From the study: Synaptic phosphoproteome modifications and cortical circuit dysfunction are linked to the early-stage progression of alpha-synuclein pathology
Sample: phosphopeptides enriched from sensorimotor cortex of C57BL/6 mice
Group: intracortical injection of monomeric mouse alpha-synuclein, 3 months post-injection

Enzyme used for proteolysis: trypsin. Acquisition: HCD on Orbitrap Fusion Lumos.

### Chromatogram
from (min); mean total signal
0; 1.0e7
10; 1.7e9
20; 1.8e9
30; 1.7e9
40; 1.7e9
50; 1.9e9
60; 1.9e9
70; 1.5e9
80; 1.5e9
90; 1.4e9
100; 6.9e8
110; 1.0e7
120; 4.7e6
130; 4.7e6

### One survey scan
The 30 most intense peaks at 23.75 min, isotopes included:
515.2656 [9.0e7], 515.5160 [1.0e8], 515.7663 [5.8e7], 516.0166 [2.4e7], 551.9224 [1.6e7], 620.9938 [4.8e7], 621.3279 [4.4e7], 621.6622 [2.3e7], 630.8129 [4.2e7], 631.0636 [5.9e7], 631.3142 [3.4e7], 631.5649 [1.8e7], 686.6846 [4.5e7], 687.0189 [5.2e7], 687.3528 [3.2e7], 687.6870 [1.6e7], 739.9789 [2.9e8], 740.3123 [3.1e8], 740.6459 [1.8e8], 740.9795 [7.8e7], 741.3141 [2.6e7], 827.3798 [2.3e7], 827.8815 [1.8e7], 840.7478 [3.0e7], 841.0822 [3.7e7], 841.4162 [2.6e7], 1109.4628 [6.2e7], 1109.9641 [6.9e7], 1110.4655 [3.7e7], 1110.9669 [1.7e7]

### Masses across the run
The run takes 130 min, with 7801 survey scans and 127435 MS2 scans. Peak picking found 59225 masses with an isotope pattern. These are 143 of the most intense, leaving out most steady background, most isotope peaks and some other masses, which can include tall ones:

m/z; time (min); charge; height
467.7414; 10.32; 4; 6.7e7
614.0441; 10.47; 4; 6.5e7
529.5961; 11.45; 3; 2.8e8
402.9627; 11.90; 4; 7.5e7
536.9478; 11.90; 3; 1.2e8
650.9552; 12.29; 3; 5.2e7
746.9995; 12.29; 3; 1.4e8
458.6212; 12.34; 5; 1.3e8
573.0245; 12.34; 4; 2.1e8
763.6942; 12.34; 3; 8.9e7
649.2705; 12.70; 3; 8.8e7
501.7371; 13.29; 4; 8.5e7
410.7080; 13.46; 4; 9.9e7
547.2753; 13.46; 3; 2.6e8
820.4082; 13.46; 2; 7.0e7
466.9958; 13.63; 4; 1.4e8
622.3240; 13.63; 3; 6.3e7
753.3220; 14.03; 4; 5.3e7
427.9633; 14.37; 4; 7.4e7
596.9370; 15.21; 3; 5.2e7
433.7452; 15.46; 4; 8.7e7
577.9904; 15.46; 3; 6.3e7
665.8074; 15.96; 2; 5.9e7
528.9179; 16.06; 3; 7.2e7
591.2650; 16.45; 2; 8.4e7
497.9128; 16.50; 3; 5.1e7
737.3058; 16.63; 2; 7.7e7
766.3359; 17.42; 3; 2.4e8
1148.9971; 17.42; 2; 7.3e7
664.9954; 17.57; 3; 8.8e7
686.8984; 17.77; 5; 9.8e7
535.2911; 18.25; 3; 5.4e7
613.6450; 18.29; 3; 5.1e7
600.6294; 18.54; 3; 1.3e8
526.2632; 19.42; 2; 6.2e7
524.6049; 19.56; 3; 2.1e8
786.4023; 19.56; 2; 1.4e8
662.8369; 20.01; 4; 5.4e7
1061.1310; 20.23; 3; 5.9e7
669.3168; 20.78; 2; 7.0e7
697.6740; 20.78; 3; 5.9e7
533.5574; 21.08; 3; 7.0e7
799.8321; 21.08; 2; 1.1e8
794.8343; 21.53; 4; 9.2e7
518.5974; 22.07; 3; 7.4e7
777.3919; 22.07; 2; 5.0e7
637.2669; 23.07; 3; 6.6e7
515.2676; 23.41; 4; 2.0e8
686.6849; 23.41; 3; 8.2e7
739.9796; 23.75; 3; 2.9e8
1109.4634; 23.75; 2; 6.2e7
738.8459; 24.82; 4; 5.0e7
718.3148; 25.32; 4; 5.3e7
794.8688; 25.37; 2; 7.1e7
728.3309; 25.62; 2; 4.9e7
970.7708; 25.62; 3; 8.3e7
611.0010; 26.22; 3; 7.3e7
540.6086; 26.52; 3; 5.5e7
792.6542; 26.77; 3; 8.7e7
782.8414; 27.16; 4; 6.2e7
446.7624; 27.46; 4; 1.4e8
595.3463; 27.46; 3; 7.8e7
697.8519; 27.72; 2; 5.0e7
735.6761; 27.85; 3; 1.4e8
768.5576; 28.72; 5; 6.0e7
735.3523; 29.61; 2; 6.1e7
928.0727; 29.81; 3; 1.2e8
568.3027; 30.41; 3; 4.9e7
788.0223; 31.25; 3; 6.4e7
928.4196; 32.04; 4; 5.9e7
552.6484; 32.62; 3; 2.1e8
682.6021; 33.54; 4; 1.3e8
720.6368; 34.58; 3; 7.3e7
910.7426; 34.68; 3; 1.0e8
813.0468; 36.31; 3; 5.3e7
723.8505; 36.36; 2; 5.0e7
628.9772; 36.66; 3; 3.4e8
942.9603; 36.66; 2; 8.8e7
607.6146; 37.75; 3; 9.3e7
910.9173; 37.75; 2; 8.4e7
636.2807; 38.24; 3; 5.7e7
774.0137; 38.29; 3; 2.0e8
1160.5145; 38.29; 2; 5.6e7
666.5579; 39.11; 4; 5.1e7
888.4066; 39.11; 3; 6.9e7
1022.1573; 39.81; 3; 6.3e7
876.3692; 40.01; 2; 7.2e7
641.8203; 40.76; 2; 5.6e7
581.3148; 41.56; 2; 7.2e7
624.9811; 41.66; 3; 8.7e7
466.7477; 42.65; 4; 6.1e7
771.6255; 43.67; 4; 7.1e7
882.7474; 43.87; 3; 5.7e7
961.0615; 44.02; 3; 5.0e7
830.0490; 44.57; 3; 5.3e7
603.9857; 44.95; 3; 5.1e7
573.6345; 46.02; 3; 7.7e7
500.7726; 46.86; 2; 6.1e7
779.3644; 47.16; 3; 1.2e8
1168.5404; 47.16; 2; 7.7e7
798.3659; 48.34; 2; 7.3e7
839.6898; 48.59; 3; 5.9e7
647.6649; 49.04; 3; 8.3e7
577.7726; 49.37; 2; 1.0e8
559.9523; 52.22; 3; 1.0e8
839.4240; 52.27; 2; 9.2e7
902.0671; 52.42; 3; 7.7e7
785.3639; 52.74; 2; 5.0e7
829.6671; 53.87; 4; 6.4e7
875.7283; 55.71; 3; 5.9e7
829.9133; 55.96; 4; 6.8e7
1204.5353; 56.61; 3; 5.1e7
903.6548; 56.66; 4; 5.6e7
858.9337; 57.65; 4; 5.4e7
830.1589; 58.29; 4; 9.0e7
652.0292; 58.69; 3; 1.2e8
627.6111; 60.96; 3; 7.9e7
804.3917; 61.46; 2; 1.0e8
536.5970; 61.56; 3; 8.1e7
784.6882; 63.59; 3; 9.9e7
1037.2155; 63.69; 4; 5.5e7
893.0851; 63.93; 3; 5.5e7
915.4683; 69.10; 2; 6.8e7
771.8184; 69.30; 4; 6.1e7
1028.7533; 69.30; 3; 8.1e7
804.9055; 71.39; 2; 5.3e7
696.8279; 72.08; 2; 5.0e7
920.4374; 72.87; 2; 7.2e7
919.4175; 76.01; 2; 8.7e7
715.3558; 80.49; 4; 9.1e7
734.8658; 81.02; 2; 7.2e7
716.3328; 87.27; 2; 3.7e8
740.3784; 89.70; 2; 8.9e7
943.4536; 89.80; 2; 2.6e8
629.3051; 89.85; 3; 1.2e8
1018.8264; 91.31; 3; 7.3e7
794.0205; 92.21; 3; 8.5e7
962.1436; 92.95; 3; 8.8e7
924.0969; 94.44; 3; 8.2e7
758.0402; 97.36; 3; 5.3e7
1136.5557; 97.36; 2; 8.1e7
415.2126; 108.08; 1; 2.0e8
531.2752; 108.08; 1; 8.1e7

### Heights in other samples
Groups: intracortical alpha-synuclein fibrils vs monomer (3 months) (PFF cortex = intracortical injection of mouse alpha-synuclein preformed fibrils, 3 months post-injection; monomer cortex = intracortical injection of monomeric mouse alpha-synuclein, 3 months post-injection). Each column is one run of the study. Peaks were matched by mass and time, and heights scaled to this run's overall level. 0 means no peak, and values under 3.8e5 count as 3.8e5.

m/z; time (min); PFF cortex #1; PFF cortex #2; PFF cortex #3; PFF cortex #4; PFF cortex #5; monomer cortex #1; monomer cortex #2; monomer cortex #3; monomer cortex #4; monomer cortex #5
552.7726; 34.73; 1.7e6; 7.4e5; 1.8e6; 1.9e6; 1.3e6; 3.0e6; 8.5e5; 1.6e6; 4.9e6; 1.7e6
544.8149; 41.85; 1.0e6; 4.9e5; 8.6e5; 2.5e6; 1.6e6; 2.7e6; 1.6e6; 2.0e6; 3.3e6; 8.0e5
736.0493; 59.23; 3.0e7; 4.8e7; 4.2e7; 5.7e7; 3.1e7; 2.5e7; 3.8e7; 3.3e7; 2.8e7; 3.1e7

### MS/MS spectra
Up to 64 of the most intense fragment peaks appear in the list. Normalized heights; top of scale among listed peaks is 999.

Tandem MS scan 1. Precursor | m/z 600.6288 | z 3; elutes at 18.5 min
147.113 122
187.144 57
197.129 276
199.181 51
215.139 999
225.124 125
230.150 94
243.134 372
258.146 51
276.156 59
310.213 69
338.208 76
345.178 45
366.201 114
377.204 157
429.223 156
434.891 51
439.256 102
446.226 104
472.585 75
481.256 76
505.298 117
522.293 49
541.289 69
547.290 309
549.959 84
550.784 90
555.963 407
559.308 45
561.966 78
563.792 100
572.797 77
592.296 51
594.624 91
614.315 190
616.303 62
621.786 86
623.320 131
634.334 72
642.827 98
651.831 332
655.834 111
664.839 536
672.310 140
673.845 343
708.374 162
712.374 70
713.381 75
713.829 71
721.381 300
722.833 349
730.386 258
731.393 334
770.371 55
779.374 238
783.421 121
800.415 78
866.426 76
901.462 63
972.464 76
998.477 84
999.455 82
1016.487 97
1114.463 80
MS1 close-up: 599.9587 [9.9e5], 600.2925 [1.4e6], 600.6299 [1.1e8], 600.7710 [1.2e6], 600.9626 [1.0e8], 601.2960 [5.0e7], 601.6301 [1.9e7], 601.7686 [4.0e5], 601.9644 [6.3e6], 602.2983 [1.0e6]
Proposed sequence: ELITTKDTS[Phospho]PEKTEK (probable)
Protein: Microtubule-associated protein 2 (Map2, P20357)
Annotation: 147.113 [y1]; 276.156 [y2]; 377.204 [y3]; 505.298 [y4]; 731.393 [y6]; 366.201 [y6²⁺]; 1114.463 [y9]; 621.786 [y10²⁺]; 672.310 [y11²⁺]; 722.833 [y12²⁺]; 779.374 [y13²⁺]; 243.134 [b2]; 258.146 [y2-H2O]; 713.381 [y6-H2O]; 800.415 [y7-H3PO4]; 901.462 [y8-H3PO4]; 1016.487 [y9-H3PO4]; 572.797 [y10-H3PO4²⁺]; 623.320 [y11-H3PO4²⁺]; 673.845 [y12-H3PO4²⁺]; 713.829 [y12-H2O²⁺]; 730.386 [y13-H3PO4²⁺]; 770.371 [y13-H2O²⁺]; 225.124 [b2-H2O]; 338.208 [b3-H2O]; 439.256 [b4-H2O]; 783.421 [b7-H2O]; 215.139 [a2]; 594.624 [prec-H2O³⁺]; 230.150 [int(TK)]; 345.178 [int(TKD)]; 446.226 [int(TTKD)]

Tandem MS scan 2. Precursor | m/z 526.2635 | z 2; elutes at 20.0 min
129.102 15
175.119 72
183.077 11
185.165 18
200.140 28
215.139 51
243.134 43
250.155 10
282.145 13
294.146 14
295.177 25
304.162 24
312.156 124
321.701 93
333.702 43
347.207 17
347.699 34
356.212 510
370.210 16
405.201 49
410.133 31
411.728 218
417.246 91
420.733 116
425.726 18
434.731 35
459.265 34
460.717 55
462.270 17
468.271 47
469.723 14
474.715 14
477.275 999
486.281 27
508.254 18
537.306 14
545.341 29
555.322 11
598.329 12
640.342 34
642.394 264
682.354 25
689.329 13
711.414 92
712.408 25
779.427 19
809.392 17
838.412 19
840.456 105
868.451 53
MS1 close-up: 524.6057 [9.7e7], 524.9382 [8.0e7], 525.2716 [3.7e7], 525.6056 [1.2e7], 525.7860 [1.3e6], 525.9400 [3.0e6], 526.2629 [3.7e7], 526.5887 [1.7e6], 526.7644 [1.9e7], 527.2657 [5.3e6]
Proposed sequence: IES[Phospho]PKLER (confident)
Protein: Heat shock protein 105 kDa (Hsph1, Q61699)
Annotation: 175.119 [y1]; 304.162 [y2]; 417.246 [y3]; 545.341 [y4]; 642.394 [y5]; 321.701 [y5²⁺]; 809.392 [y6]; 405.201 [y6²⁺]; 469.723 [y7²⁺]; 243.134 [b2]; 410.133 [b3]; 711.414 [y6-H3PO4]; 356.212 [y6-H3PO4²⁺]; 840.456 [y7-H3PO4]; 420.733 [y7-H3PO4²⁺]; 460.717 [y7-H2O²⁺]; 312.156 [b3-H3PO4]; 537.306 [b5-H3PO4]; 779.427 [b7-H3PO4]; 215.139 [a2]; 477.275 [prec-H3PO4²⁺]

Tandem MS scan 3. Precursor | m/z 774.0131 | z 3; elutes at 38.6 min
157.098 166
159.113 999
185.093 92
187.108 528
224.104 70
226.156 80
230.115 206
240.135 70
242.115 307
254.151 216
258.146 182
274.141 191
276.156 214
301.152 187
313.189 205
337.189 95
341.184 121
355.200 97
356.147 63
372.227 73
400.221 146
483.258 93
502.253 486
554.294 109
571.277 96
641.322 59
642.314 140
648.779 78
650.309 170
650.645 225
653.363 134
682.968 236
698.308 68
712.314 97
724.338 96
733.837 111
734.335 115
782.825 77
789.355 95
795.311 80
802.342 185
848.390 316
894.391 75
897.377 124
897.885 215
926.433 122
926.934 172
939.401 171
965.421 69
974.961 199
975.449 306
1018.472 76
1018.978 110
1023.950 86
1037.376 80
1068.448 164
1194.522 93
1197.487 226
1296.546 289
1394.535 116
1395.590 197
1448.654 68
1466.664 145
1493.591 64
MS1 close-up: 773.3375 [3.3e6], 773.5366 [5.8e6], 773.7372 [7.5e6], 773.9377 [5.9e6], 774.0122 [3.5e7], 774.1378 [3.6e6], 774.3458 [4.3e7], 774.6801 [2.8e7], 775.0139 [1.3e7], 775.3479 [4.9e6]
Proposed sequence: SVSPGVTQAVVEEHC[Carbamidomethyl]AS[Phospho]PEEK (confident)
Protein: Microtubule-associated protein 1B (Map1b, P14873)
Annotation: 276.156 [y2]; 502.253 [y4]; 1037.376 [y8]; 1394.535 [y11]; 1493.591 [y12]; 782.825 [y13²⁺]; 897.377 [y15²⁺]; 1023.950 [y18²⁺]; 682.968 [y18³⁺]; 187.108 [b2]; 274.141 [b3]; 258.146 [y2-H2O]; 571.277 [y5-H3PO4]; 642.314 [y6-H3PO4]; 802.342 [y7-H3PO4]; 939.401 [y8-H3PO4]; 1068.448 [y9-H3PO4]; 1197.487 [y10-H3PO4]; 1296.546 [y11-H3PO4]; 648.779 [y11-H3PO4²⁺]; 1466.664 [y13-H3PO4]; 733.837 [y13-H3PO4²⁺]; 848.390 [y15-H3PO4²⁺]; 926.433 [y17-H3PO4²⁺]; 974.961 [y18-H3PO4²⁺]; 1018.472 [y19-H3PO4²⁺]; 159.113 [a2]; 157.098 [int(GV)]; 185.093 [int(SP)]; 224.104 [int(SPG-H2O)]; 230.115 [int(TQ)]; 242.115 [int(SPG)]; 254.151 [int(PGV)]; 301.152 [int(TQA)]; 341.184 [int(VSPG)]; 355.200 [int(PGVT)]; 356.147 [int(PEE)]; 400.221 [int(VTQA)]; 483.258 [int(PGVTQ)]; 554.294 [int(PGVTQA)]; 734.335 [y13-H3PO4²⁺+i]; 897.885 [y15²⁺+i]; 926.934 [y17-H3PO4²⁺+i]; 1018.978 [y19-H3PO4²⁺+i]

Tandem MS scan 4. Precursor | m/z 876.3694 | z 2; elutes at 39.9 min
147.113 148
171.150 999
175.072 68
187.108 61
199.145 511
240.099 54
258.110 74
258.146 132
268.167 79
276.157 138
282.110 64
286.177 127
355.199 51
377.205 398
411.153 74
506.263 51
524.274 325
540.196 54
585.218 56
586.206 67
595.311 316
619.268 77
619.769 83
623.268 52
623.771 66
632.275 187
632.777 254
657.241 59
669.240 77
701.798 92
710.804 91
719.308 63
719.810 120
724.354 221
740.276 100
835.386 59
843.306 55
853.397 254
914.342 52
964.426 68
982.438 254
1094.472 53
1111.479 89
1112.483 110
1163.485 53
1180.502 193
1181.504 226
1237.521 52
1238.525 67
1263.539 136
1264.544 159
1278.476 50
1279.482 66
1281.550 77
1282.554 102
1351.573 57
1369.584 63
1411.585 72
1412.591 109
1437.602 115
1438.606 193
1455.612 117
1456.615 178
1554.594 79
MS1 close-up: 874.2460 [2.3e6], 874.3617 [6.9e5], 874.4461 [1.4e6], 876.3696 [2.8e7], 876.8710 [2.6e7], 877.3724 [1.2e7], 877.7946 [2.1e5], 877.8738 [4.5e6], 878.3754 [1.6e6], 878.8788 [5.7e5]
Proposed sequence: VVSSTS[Phospho]EEEEAFTEK (confident)
Protein: Oxidation resistance protein 1 (Oxr1, Q4KMM3)
Annotation: 147.113 [y1]; 276.157 [y2]; 377.205 [y3]; 524.274 [y4]; 595.311 [y5]; 724.354 [y6]; 853.397 [y7]; 982.438 [y8]; 1111.479 [y9]; 1278.476 [y10]; 199.145 [b2]; 286.177 [b3]; 258.146 [y2-H2O]; 506.263 [y4-H2O]; 835.386 [y7-H2O]; 964.426 [y8-H2O]; 1180.502 [y10-H3PO4]; 1281.550 [y11-H3PO4]; 1455.612 [y13-H3PO4]; 268.167 [b3-H2O]; 355.199 [b4-H2O]; 171.150 [a2]; 175.072 [int(SS)]; 187.108 [int(VS)]; 1112.483 [y9+i]; 1181.504 [y10-H3PO4+i]; 1279.482 [y10+i]; 1282.554 [y11-H3PO4+i]; 1456.615 [y13-H3PO4+i]

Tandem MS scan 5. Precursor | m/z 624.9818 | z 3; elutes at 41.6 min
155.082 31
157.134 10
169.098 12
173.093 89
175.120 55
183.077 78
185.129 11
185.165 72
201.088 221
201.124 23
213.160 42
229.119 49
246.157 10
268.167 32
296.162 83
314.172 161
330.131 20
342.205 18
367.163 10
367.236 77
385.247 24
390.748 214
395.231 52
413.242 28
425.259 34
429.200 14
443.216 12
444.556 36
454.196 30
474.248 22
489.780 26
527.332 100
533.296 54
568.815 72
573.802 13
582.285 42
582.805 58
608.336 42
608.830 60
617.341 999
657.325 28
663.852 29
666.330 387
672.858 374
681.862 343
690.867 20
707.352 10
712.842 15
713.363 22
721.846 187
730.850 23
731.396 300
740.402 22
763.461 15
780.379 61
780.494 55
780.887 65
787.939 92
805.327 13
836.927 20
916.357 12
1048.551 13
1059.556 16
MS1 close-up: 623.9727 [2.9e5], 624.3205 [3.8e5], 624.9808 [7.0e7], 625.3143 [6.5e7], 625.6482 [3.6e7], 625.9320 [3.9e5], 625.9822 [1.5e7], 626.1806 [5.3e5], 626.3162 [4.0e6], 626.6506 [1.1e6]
Proposed sequence: EALVEPASES[Phospho]PRPALAR (confident)
Protein: Na(+)/H(+) exchange regulatory cofactor NHE-RF1 (Nherf1, P70441)
Annotation: 175.120 [y1]; 246.157 [y2]; 527.332 [y5]; 780.494 [y7]; 390.748 [y7²⁺]; 474.248 [y8²⁺]; 582.285 [y10²⁺]; 666.330 [y12²⁺]; 730.850 [y13²⁺]; 780.379 [y14²⁺]; 836.927 [y15²⁺]; 201.088 [b2]; 314.172 [b3]; 413.242 [b4]; 763.461 [y7-NH3]; 425.259 [y8-H3PO4²⁺]; 489.780 [y9-H3PO4²⁺]; 533.296 [y10-H3PO4²⁺]; 568.815 [y11-H3PO4²⁺]; 617.341 [y12-H3PO4²⁺]; 657.325 [y12-H2O²⁺]; 681.862 [y13-H3PO4²⁺]; 721.846 [y13-H2O²⁺]; 731.396 [y14-H3PO4²⁺]; 787.939 [y15-H3PO4²⁺]; 183.077 [b2-H2O]; 296.162 [b3-H2O]; 395.231 [b4-H2O]; 173.093 [a2]; 385.247 [a4]; 157.134 [int(AL-CO)]; 169.098 [int(PA)]; 185.129 [int(AL)]; 185.165 [int(LV-CO)]; 201.124 [int(VE-CO)]; 213.160 [int(LV)]; 229.119 [int(VE)]; 342.205 [int(LVE)]; 780.887 [y14²⁺+i]

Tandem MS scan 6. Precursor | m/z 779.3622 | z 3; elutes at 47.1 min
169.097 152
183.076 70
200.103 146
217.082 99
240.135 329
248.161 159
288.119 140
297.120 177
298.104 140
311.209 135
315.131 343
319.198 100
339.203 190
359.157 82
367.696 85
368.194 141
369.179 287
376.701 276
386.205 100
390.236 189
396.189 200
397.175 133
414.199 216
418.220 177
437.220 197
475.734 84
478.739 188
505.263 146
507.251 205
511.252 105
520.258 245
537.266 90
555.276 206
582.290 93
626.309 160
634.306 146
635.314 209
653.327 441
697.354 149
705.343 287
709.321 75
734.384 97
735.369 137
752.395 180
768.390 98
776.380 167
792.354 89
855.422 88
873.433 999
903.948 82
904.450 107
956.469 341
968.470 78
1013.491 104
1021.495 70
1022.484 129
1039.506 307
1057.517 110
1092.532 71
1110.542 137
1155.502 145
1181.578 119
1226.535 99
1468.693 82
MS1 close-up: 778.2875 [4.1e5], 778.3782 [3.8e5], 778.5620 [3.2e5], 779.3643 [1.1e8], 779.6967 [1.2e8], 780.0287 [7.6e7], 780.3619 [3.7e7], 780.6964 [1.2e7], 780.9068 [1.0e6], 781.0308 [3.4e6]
Proposed sequence: QADVPAAVTDAAATT[Phospho]PAAEDAATK (confident)
Protein: Neuromodulin (Gap43, P06837)
Annotation: 248.161 [y2]; 319.198 [y3]; 390.236 [y4]; 505.263 [y5]; 634.306 [y6]; 705.343 [y7]; 776.380 [y8]; 873.433 [y9]; 437.220 [y9²⁺]; 1155.502 [y11]; 1226.535 [y12]; 200.103 [b2]; 315.131 [b3]; 414.199 [b4]; 511.252 [b5]; 582.290 [b6]; 653.327 [b7]; 752.395 [b8]; 968.470 [b10]; 1039.506 [b11]; 1110.542 [b12]; 1181.578 [b13]; 855.422 [y9-H2O]; 956.469 [y10-H3PO4]; 478.739 [y10-H3PO4²⁺]; 1057.517 [y11-H3PO4]; 183.076 [b2-NH3]; 297.120 [b3-H2O]; 298.104 [b3-NH3]; 396.189 [b4-H2O]; 397.175 [b4-NH3]; 635.314 [b7-H2O]; 734.384 [b8-H2O]; 735.369 [b8-NH3]; 1021.495 [b11-H2O]; 1022.484 [b11-NH3]; 1092.532 [b12-H2O]; 386.205 [a4]; 169.097 [int(PA)]; 217.082 [int(TD)]; 240.135 [int(PAA)]; 288.119 [int(TDA)]; 339.203 [int(VPAA)]; 359.157 [int(TDAA)]; 369.179 [int(PAAE)]; 555.276 [int(PAAVTD)]

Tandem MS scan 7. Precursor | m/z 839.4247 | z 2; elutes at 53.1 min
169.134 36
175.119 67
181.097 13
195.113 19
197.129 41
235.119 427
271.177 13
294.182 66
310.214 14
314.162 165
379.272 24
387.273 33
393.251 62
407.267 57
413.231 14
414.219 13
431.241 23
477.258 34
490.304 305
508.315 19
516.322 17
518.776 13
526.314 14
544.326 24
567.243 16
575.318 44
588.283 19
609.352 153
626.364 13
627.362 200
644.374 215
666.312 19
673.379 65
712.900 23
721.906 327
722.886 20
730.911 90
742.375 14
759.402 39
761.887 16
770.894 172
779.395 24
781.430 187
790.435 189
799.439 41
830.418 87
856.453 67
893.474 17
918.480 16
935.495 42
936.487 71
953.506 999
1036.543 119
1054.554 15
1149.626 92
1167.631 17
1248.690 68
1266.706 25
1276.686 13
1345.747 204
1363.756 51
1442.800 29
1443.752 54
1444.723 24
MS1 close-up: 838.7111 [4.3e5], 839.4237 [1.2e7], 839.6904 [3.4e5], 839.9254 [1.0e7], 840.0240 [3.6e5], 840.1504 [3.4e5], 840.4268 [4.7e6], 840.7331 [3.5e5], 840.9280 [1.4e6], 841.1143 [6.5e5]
Proposed sequence: HPPVLT[Phospho]PPDQEVIR (confident)
Protein: Isoform Beta-II of Protein kinase C beta type (Prkcb, P68404-2)
Annotation: 175.119 [y1]; 387.273 [y3]; 644.374 [y5]; 759.402 [y6]; 856.453 [y7]; 953.506 [y8]; 477.258 [y8²⁺]; 770.894 [y13²⁺]; 235.119 [b2]; 431.241 [b4]; 544.326 [b5]; 271.177 [y2-NH3]; 626.364 [y5-H2O]; 742.375 [y6-NH3]; 935.495 [y8-H2O]; 1036.543 [y9-H3PO4]; 518.776 [y9-H3PO4²⁺]; 1149.626 [y10-H3PO4]; 575.318 [y10-H3PO4²⁺]; 1248.690 [y11-H3PO4]; 1345.747 [y12-H3PO4]; 673.379 [y12-H3PO4²⁺]; 1442.800 [y13-H3PO4]; 721.906 [y13-H3PO4²⁺]; 761.887 [y13-H2O²⁺]; 314.162 [b3-H2O]; 413.231 [b4-H2O]; 526.314 [b5-H2O]; 627.362 [b6-H3PO4]; 936.487 [b9-H3PO4]; 790.435 [prec-H3PO4²⁺]; 830.418 [prec-H2O²⁺]; 169.134 [int(PV-CO)]; 195.113 [int(PP)]; 197.129 [int(PV)]; 294.182 [int(PPV)]; 310.214 [int(PVL)]; 407.267 [int(PPVL)]; 567.243 [int(PPDQE)]; 588.283 [int(PPVLT[Phospho])]; 666.312 [int(PPDQEV)]

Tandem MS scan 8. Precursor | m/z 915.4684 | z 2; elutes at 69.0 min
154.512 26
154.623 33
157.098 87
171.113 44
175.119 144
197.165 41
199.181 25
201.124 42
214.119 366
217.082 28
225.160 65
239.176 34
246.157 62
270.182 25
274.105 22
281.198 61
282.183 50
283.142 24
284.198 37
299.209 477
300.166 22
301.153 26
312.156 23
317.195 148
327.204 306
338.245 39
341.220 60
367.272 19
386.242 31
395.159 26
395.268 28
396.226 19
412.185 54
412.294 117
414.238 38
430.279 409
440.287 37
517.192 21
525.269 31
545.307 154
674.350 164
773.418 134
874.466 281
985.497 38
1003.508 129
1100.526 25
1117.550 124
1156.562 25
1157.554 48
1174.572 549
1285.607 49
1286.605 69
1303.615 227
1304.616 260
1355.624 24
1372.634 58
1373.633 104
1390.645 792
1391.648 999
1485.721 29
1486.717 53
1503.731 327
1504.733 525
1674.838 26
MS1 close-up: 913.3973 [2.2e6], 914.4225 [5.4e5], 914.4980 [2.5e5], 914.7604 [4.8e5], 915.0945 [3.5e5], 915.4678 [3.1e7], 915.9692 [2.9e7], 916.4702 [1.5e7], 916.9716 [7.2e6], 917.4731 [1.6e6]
Proposed sequence: GVGIISEGNETVEDIAAR (confident)
Protein: Sodium/potassium-transporting ATPase subunit alpha-3 (Atp1a3, Q6PIC6) (or a close relative)
Annotation: 175.119 [y1]; 246.157 [y2]; 317.195 [y3]; 430.279 [y4]; 545.307 [y5]; 674.350 [y6]; 773.418 [y7]; 874.466 [y8]; 1003.508 [y9]; 1117.550 [y10]; 1174.572 [y11]; 1303.615 [y12]; 1390.645 [y13]; 1503.731 [y14]; 157.098 [b2]; 214.119 [b3]; 327.204 [b4]; 440.287 [b5]; 300.166 [y3-NH3]; 985.497 [y9-H2O]; 1100.526 [y10-NH3]; 1157.554 [y11-NH3]; 1372.634 [y13-H2O]; 1373.633 [y13-NH3]; 1485.721 [y14-H2O]; 1486.717 [y14-NH3]; 299.209 [a4]; 412.294 [a5]; 171.113 [int(GI)]; 201.124 [int(IS)]; 217.082 [int(SE)]; 270.182 [int(VGI)]; 274.105 [int(SEG)]; 284.198 [int(GII)]; 1304.616 [y12+i]; 1391.648 [y13+i]; 1504.733 [y14+i]

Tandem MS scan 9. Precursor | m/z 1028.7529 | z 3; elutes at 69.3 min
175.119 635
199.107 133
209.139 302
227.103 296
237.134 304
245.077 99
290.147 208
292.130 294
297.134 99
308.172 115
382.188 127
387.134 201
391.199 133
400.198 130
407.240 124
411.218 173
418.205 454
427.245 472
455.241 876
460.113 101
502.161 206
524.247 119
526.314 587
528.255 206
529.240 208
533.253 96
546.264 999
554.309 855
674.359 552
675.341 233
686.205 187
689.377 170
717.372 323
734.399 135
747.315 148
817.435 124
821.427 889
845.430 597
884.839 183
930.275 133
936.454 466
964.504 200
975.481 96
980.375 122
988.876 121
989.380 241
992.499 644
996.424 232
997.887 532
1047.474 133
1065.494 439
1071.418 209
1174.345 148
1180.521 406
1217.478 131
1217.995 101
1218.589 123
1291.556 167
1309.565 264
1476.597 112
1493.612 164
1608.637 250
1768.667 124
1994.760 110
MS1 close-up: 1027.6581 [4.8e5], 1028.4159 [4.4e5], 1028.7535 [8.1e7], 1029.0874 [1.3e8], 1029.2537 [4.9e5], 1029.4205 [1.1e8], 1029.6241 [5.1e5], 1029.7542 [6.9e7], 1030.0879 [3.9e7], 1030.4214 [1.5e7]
Proposed sequence: FGIHVYQFPEC[Carbamidomethyl]DS[Phospho]DEDEDFKQQDR (confident)
Protein: Septin-5 (Septin5, Q9Z2Q6)
Annotation: 175.119 [y1]; 290.147 [y2]; 418.205 [y3]; 546.264 [y4]; 674.359 [y5]; 821.427 [y6]; 411.218 [y6²⁺]; 936.454 [y7]; 1065.494 [y8]; 533.253 [y8²⁺]; 1180.521 [y9]; 1309.565 [y10]; 455.241 [b4]; 554.309 [b5]; 717.372 [b6]; 845.430 [b7]; 992.499 [b8]; 1218.589 [b10]; 400.198 [y3-H2O]; 528.255 [y4-H2O]; 529.240 [y4-NH3]; 524.247 [y8-H2O²⁺]; 1291.556 [y10-H2O]; 1493.612 [y12-H3PO4]; 1608.637 [y13-H3PO4]; 1768.667 [y14-H3PO4]; 884.839 [y14-H3PO4²⁺]; 1994.760 [y16-H3PO4]; 997.887 [y16-H3PO4²⁺]; 1071.418 [y17-H3PO4²⁺]; 975.481 [b8-NH3]; 427.245 [a4]; 526.314 [a5]; 689.377 [a6]; 817.435 [a7]; 964.504 [a8]; 199.107 [int(PE-CO)]; 209.139 [int(HV-CO)]; 227.103 [int(PE)]; 237.134 [int(HV)]; 245.077 [int(DE)]; 292.130 [int(YQ)]; 308.172 [int(GIH)]; 387.134 [int(PEC[Carbamidomethyl])]; 391.199 [int(VYQ)]; 407.240 [int(GIHV)]; 502.161 [int(PEC[Carbamidomethyl]D)]

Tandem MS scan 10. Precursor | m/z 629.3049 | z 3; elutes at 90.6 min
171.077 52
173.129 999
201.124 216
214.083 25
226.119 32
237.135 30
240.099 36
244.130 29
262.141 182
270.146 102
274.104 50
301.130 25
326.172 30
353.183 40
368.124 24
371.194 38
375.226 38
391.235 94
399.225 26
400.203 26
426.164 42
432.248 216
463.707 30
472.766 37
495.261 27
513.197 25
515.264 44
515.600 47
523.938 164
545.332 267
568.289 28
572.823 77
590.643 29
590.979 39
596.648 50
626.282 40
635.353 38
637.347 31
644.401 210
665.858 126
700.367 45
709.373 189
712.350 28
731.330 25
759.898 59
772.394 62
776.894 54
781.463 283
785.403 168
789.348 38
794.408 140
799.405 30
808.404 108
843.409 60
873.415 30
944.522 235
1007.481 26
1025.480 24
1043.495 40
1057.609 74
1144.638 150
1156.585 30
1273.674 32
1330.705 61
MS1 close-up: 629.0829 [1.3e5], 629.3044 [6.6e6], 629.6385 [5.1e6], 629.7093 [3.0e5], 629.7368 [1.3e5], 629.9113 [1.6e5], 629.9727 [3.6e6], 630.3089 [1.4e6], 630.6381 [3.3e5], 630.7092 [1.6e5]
Proposed sequence: SLS[Phospho]TSGESLYHVLGLDK (confident)
Protein: DnaJ homolog subfamily C member 5 (Dnajc5, P60904)
Annotation: 262.141 [y2]; 375.226 [y3]; 432.248 [y4]; 545.332 [y5]; 644.401 [y6]; 781.463 [y7]; 391.235 [y7²⁺]; 944.522 [y8]; 472.766 [y8²⁺]; 1057.609 [y9]; 1144.638 [y10]; 572.823 [y10²⁺]; 1273.674 [y11]; 637.347 [y11²⁺]; 1330.705 [y12]; 665.858 [y12²⁺]; 709.373 [y13²⁺]; 759.898 [y14²⁺]; 201.124 [b2]; 368.124 [b3]; 244.130 [y2-H2O]; 700.367 [y13-H2O²⁺]; 794.408 [y15-H3PO4²⁺]; 270.146 [b3-H3PO4]; 371.194 [b4-H3PO4]; 731.330 [b8-H3PO4]; 1007.481 [b10-H3PO4]; 173.129 [a2]; 596.648 [prec-H3PO4³⁺]; 237.135 [int(HV)]; 274.104 [int(SGE)]; 301.130 [int(YH)]; 399.225 [int(LGLD)]; 400.203 [int(YHV)]

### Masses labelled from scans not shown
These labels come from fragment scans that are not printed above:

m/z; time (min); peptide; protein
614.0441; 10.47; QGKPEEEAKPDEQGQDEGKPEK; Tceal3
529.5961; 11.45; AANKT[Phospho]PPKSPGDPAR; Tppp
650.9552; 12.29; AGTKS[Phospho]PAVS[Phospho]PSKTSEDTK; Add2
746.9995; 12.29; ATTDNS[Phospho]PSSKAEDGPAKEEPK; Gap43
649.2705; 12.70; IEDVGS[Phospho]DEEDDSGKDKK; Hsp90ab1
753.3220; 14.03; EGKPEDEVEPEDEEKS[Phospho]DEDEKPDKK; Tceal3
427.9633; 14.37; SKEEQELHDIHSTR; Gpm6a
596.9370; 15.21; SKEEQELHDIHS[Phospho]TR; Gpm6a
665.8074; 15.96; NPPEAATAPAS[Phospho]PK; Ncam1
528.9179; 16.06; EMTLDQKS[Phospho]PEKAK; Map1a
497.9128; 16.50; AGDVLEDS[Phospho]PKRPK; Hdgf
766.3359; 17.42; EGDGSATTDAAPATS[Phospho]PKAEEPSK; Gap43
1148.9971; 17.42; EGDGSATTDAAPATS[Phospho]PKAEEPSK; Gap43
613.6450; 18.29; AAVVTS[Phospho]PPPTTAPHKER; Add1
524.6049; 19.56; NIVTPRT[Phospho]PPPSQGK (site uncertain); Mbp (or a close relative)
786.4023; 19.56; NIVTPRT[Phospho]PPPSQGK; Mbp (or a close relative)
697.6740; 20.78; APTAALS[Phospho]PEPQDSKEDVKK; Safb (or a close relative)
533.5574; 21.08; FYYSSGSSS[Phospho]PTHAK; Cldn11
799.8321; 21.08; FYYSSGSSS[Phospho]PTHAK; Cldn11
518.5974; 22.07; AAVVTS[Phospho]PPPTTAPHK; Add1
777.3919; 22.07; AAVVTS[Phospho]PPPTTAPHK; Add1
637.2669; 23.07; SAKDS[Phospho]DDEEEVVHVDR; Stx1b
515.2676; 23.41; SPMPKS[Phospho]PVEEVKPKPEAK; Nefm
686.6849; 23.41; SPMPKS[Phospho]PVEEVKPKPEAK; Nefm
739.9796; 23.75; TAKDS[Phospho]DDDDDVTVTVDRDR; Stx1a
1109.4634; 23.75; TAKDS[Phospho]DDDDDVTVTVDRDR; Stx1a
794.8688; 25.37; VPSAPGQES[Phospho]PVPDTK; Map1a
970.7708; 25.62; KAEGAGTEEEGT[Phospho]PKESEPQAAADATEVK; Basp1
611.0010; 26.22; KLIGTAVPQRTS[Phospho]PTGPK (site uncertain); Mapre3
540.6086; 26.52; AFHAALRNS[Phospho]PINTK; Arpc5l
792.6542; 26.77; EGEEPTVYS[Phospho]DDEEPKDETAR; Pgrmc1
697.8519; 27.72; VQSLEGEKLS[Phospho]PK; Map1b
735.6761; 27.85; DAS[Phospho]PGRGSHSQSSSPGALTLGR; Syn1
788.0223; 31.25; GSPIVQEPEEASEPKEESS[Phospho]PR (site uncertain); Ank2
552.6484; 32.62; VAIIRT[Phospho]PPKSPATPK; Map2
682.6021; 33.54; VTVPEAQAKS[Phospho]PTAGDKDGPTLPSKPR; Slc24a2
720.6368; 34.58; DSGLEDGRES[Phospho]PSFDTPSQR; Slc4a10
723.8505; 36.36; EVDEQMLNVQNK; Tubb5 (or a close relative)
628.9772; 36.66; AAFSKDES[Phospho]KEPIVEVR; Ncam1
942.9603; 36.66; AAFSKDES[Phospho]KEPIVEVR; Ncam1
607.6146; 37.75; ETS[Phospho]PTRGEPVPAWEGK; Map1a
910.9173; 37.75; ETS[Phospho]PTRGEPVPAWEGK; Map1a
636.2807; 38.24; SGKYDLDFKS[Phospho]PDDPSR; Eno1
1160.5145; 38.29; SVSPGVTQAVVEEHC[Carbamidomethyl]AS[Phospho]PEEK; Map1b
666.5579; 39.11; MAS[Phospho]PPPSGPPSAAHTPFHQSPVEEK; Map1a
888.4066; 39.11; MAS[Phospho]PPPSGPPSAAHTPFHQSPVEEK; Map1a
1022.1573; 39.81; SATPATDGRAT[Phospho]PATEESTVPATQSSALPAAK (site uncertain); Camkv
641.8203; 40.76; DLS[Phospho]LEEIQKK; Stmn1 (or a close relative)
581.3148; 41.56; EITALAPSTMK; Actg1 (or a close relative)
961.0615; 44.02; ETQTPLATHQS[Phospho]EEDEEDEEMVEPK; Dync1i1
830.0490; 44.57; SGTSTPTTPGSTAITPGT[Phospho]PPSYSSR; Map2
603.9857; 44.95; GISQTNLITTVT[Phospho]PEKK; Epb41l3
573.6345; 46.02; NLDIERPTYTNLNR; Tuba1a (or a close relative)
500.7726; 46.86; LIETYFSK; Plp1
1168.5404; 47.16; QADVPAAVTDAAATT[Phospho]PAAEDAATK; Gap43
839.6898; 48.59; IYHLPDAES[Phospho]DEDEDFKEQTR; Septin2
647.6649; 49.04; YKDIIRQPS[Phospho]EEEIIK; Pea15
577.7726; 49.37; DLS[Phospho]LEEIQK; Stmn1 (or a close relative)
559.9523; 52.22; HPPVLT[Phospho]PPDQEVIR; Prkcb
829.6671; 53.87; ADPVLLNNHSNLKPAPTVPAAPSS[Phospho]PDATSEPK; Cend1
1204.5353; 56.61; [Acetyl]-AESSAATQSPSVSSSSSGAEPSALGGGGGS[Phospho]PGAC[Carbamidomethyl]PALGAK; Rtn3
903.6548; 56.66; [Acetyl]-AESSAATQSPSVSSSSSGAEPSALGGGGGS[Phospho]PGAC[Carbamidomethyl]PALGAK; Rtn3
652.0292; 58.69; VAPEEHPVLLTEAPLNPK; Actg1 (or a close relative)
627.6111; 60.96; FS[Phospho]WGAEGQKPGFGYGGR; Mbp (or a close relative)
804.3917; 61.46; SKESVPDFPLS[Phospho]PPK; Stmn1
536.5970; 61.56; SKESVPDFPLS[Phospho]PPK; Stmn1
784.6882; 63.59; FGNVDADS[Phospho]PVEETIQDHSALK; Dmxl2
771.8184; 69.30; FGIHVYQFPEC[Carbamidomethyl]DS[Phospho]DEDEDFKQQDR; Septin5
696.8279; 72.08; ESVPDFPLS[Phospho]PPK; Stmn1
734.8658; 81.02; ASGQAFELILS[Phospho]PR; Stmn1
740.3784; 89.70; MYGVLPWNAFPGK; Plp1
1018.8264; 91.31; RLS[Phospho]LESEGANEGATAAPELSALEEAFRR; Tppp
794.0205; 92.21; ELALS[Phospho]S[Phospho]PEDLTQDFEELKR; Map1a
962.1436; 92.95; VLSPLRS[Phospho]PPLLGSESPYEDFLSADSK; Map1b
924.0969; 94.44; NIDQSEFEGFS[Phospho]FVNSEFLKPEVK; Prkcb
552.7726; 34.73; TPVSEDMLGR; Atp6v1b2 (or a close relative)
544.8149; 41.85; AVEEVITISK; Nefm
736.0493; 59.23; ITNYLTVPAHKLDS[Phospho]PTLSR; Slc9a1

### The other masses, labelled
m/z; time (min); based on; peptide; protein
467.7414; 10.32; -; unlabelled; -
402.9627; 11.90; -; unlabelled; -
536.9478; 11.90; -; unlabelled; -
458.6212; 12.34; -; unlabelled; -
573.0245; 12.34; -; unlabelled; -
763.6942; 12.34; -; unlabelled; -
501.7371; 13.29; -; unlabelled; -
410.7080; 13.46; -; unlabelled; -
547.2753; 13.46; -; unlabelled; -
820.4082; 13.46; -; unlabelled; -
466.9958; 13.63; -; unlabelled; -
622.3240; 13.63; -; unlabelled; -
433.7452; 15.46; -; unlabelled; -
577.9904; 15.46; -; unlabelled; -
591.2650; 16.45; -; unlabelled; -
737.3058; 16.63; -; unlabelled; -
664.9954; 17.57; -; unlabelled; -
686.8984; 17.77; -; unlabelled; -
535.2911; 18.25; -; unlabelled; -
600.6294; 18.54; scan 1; ELITTKDTS[Phospho]PEKTEK; Map2
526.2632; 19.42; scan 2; IES[Phospho]PKLER; Hsph1
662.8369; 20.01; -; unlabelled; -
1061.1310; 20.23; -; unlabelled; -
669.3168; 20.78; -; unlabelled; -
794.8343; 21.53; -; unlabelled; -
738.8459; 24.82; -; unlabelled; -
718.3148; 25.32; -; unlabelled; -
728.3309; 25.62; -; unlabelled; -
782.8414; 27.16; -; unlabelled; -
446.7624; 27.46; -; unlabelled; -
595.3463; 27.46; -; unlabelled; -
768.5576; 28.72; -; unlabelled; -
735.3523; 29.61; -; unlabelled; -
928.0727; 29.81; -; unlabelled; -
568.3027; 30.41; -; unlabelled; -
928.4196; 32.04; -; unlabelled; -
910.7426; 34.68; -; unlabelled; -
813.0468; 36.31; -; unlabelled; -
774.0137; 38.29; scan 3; SVSPGVTQAVVEEHC[Carbamidomethyl]AS[Phospho]PEEK; Map1b
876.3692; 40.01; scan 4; VVSSTS[Phospho]EEEEAFTEK; Oxr1
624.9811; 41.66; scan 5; EALVEPASES[Phospho]PRPALAR; Nherf1
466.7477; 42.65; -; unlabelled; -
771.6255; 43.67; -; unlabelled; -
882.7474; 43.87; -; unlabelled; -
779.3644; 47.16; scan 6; QADVPAAVTDAAATT[Phospho]PAAEDAATK; Gap43
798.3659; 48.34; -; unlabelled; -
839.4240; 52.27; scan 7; HPPVLT[Phospho]PPDQEVIR; Prkcb
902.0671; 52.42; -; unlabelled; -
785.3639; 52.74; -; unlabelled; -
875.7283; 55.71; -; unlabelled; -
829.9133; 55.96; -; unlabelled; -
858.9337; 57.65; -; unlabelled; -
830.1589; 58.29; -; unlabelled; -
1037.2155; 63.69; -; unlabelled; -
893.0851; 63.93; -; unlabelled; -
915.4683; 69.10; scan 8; GVGIISEGNETVEDIAAR; Atp1a3 (or a close relative)
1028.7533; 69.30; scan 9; FGIHVYQFPEC[Carbamidomethyl]DS[Phospho]DEDEDFKQQDR; Septin5
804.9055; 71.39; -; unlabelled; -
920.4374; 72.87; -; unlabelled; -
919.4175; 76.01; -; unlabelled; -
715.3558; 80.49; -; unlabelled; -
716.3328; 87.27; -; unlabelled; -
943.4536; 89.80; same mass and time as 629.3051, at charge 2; SLS[Phospho]TSGESLYHVLGLDK; Dnajc5
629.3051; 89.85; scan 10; SLS[Phospho]TSGESLYHVLGLDK; Dnajc5
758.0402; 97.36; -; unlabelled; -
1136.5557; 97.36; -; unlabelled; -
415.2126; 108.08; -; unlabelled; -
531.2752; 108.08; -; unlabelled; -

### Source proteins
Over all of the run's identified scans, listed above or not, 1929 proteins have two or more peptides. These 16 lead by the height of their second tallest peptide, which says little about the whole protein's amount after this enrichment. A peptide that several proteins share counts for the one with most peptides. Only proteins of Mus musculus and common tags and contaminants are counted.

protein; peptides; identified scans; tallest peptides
Neuromodulin (Gap43, P06837); 17; 89; 2.4e8 1.4e8 1.2e8
Microtubule-associated protein 2 (Map2, P20357); 74; 242; 2.1e8 1.3e8 5.3e7
Stathmin (Stmn1, P54227); 19; 77; 1.0e8 1.0e8 7.2e7
Microtubule-associated protein 1B (Map1b, P14873); 77; 277; 2.0e8 8.8e7 5.0e7
Microtubule-associated protein 1A (Map1a, Q9QYR6); 107; 353; 9.3e7 8.5e7 7.2e7
Isoform Beta-II of Protein kinase C beta type (Prkcb, P68404-2); 6; 39; 1.0e8 8.2e7 6.9e6
Isoform 4 of Myelin basic protein (Mbp, P04370-4); 18; 101; 2.1e8 7.9e7 4.4e7
Tubulin alpha-1A chain (Tuba1a, P68369) (or a close relative); 36; 295; 9.2e7 7.7e7 6.6e7
Tubulin polymerization-promoting protein (Tppp, Q7TQD2); 8; 48; 2.8e8 7.3e7 4.6e7
Actin, cytoplasmic 2 (Actg1, P63260); 32; 232; 1.2e8 7.2e7 5.6e7
Myelin proteolipid protein (Plp1, P60202); 10; 102; 8.9e7 6.1e7 4.7e7
Neural cell adhesion molecule 1 (Ncam1, P13595); 33; 82; 3.4e8 5.9e7 1.7e7
Dihydropyrimidinase-related protein 2 (Dpysl2, O08553); 39; 141; 3.6e8 5.3e7 2.9e7
Transcription elongation factor A protein-like 3 (Tceal3, Q8R0A5); 11; 45; 7.5e7 5.3e7 3.7e7
Alpha-adducin (Add1, Q9QYC0); 30; 101; 7.4e7 5.1e7 8.9e6
Tubulin beta-5 chain (Tubb5, P99024); 38; 243; 5.6e7 5.0e7 4.5e7

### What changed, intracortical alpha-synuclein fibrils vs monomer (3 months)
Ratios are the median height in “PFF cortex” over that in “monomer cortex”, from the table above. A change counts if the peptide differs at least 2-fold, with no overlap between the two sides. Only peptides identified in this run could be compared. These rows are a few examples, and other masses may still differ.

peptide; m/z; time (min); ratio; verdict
ITNYLTVPAHKLDS[Phospho]PTLSR of Sodium/hydrogen exchanger 1 (Slc9a1, Q61165); 736.0493; 59.23; 1.4; not clearly different
TPVSEDMLGR of V-type proton ATPase subunit B, brain isoform (Atp6v1b2, P62814); 552.7726; 34.73; 1; not clearly different
AVEEVITISK of Neurofilament medium polypeptide (Nefm, P08553); 544.8149; 41.85; 0.5; not clearly different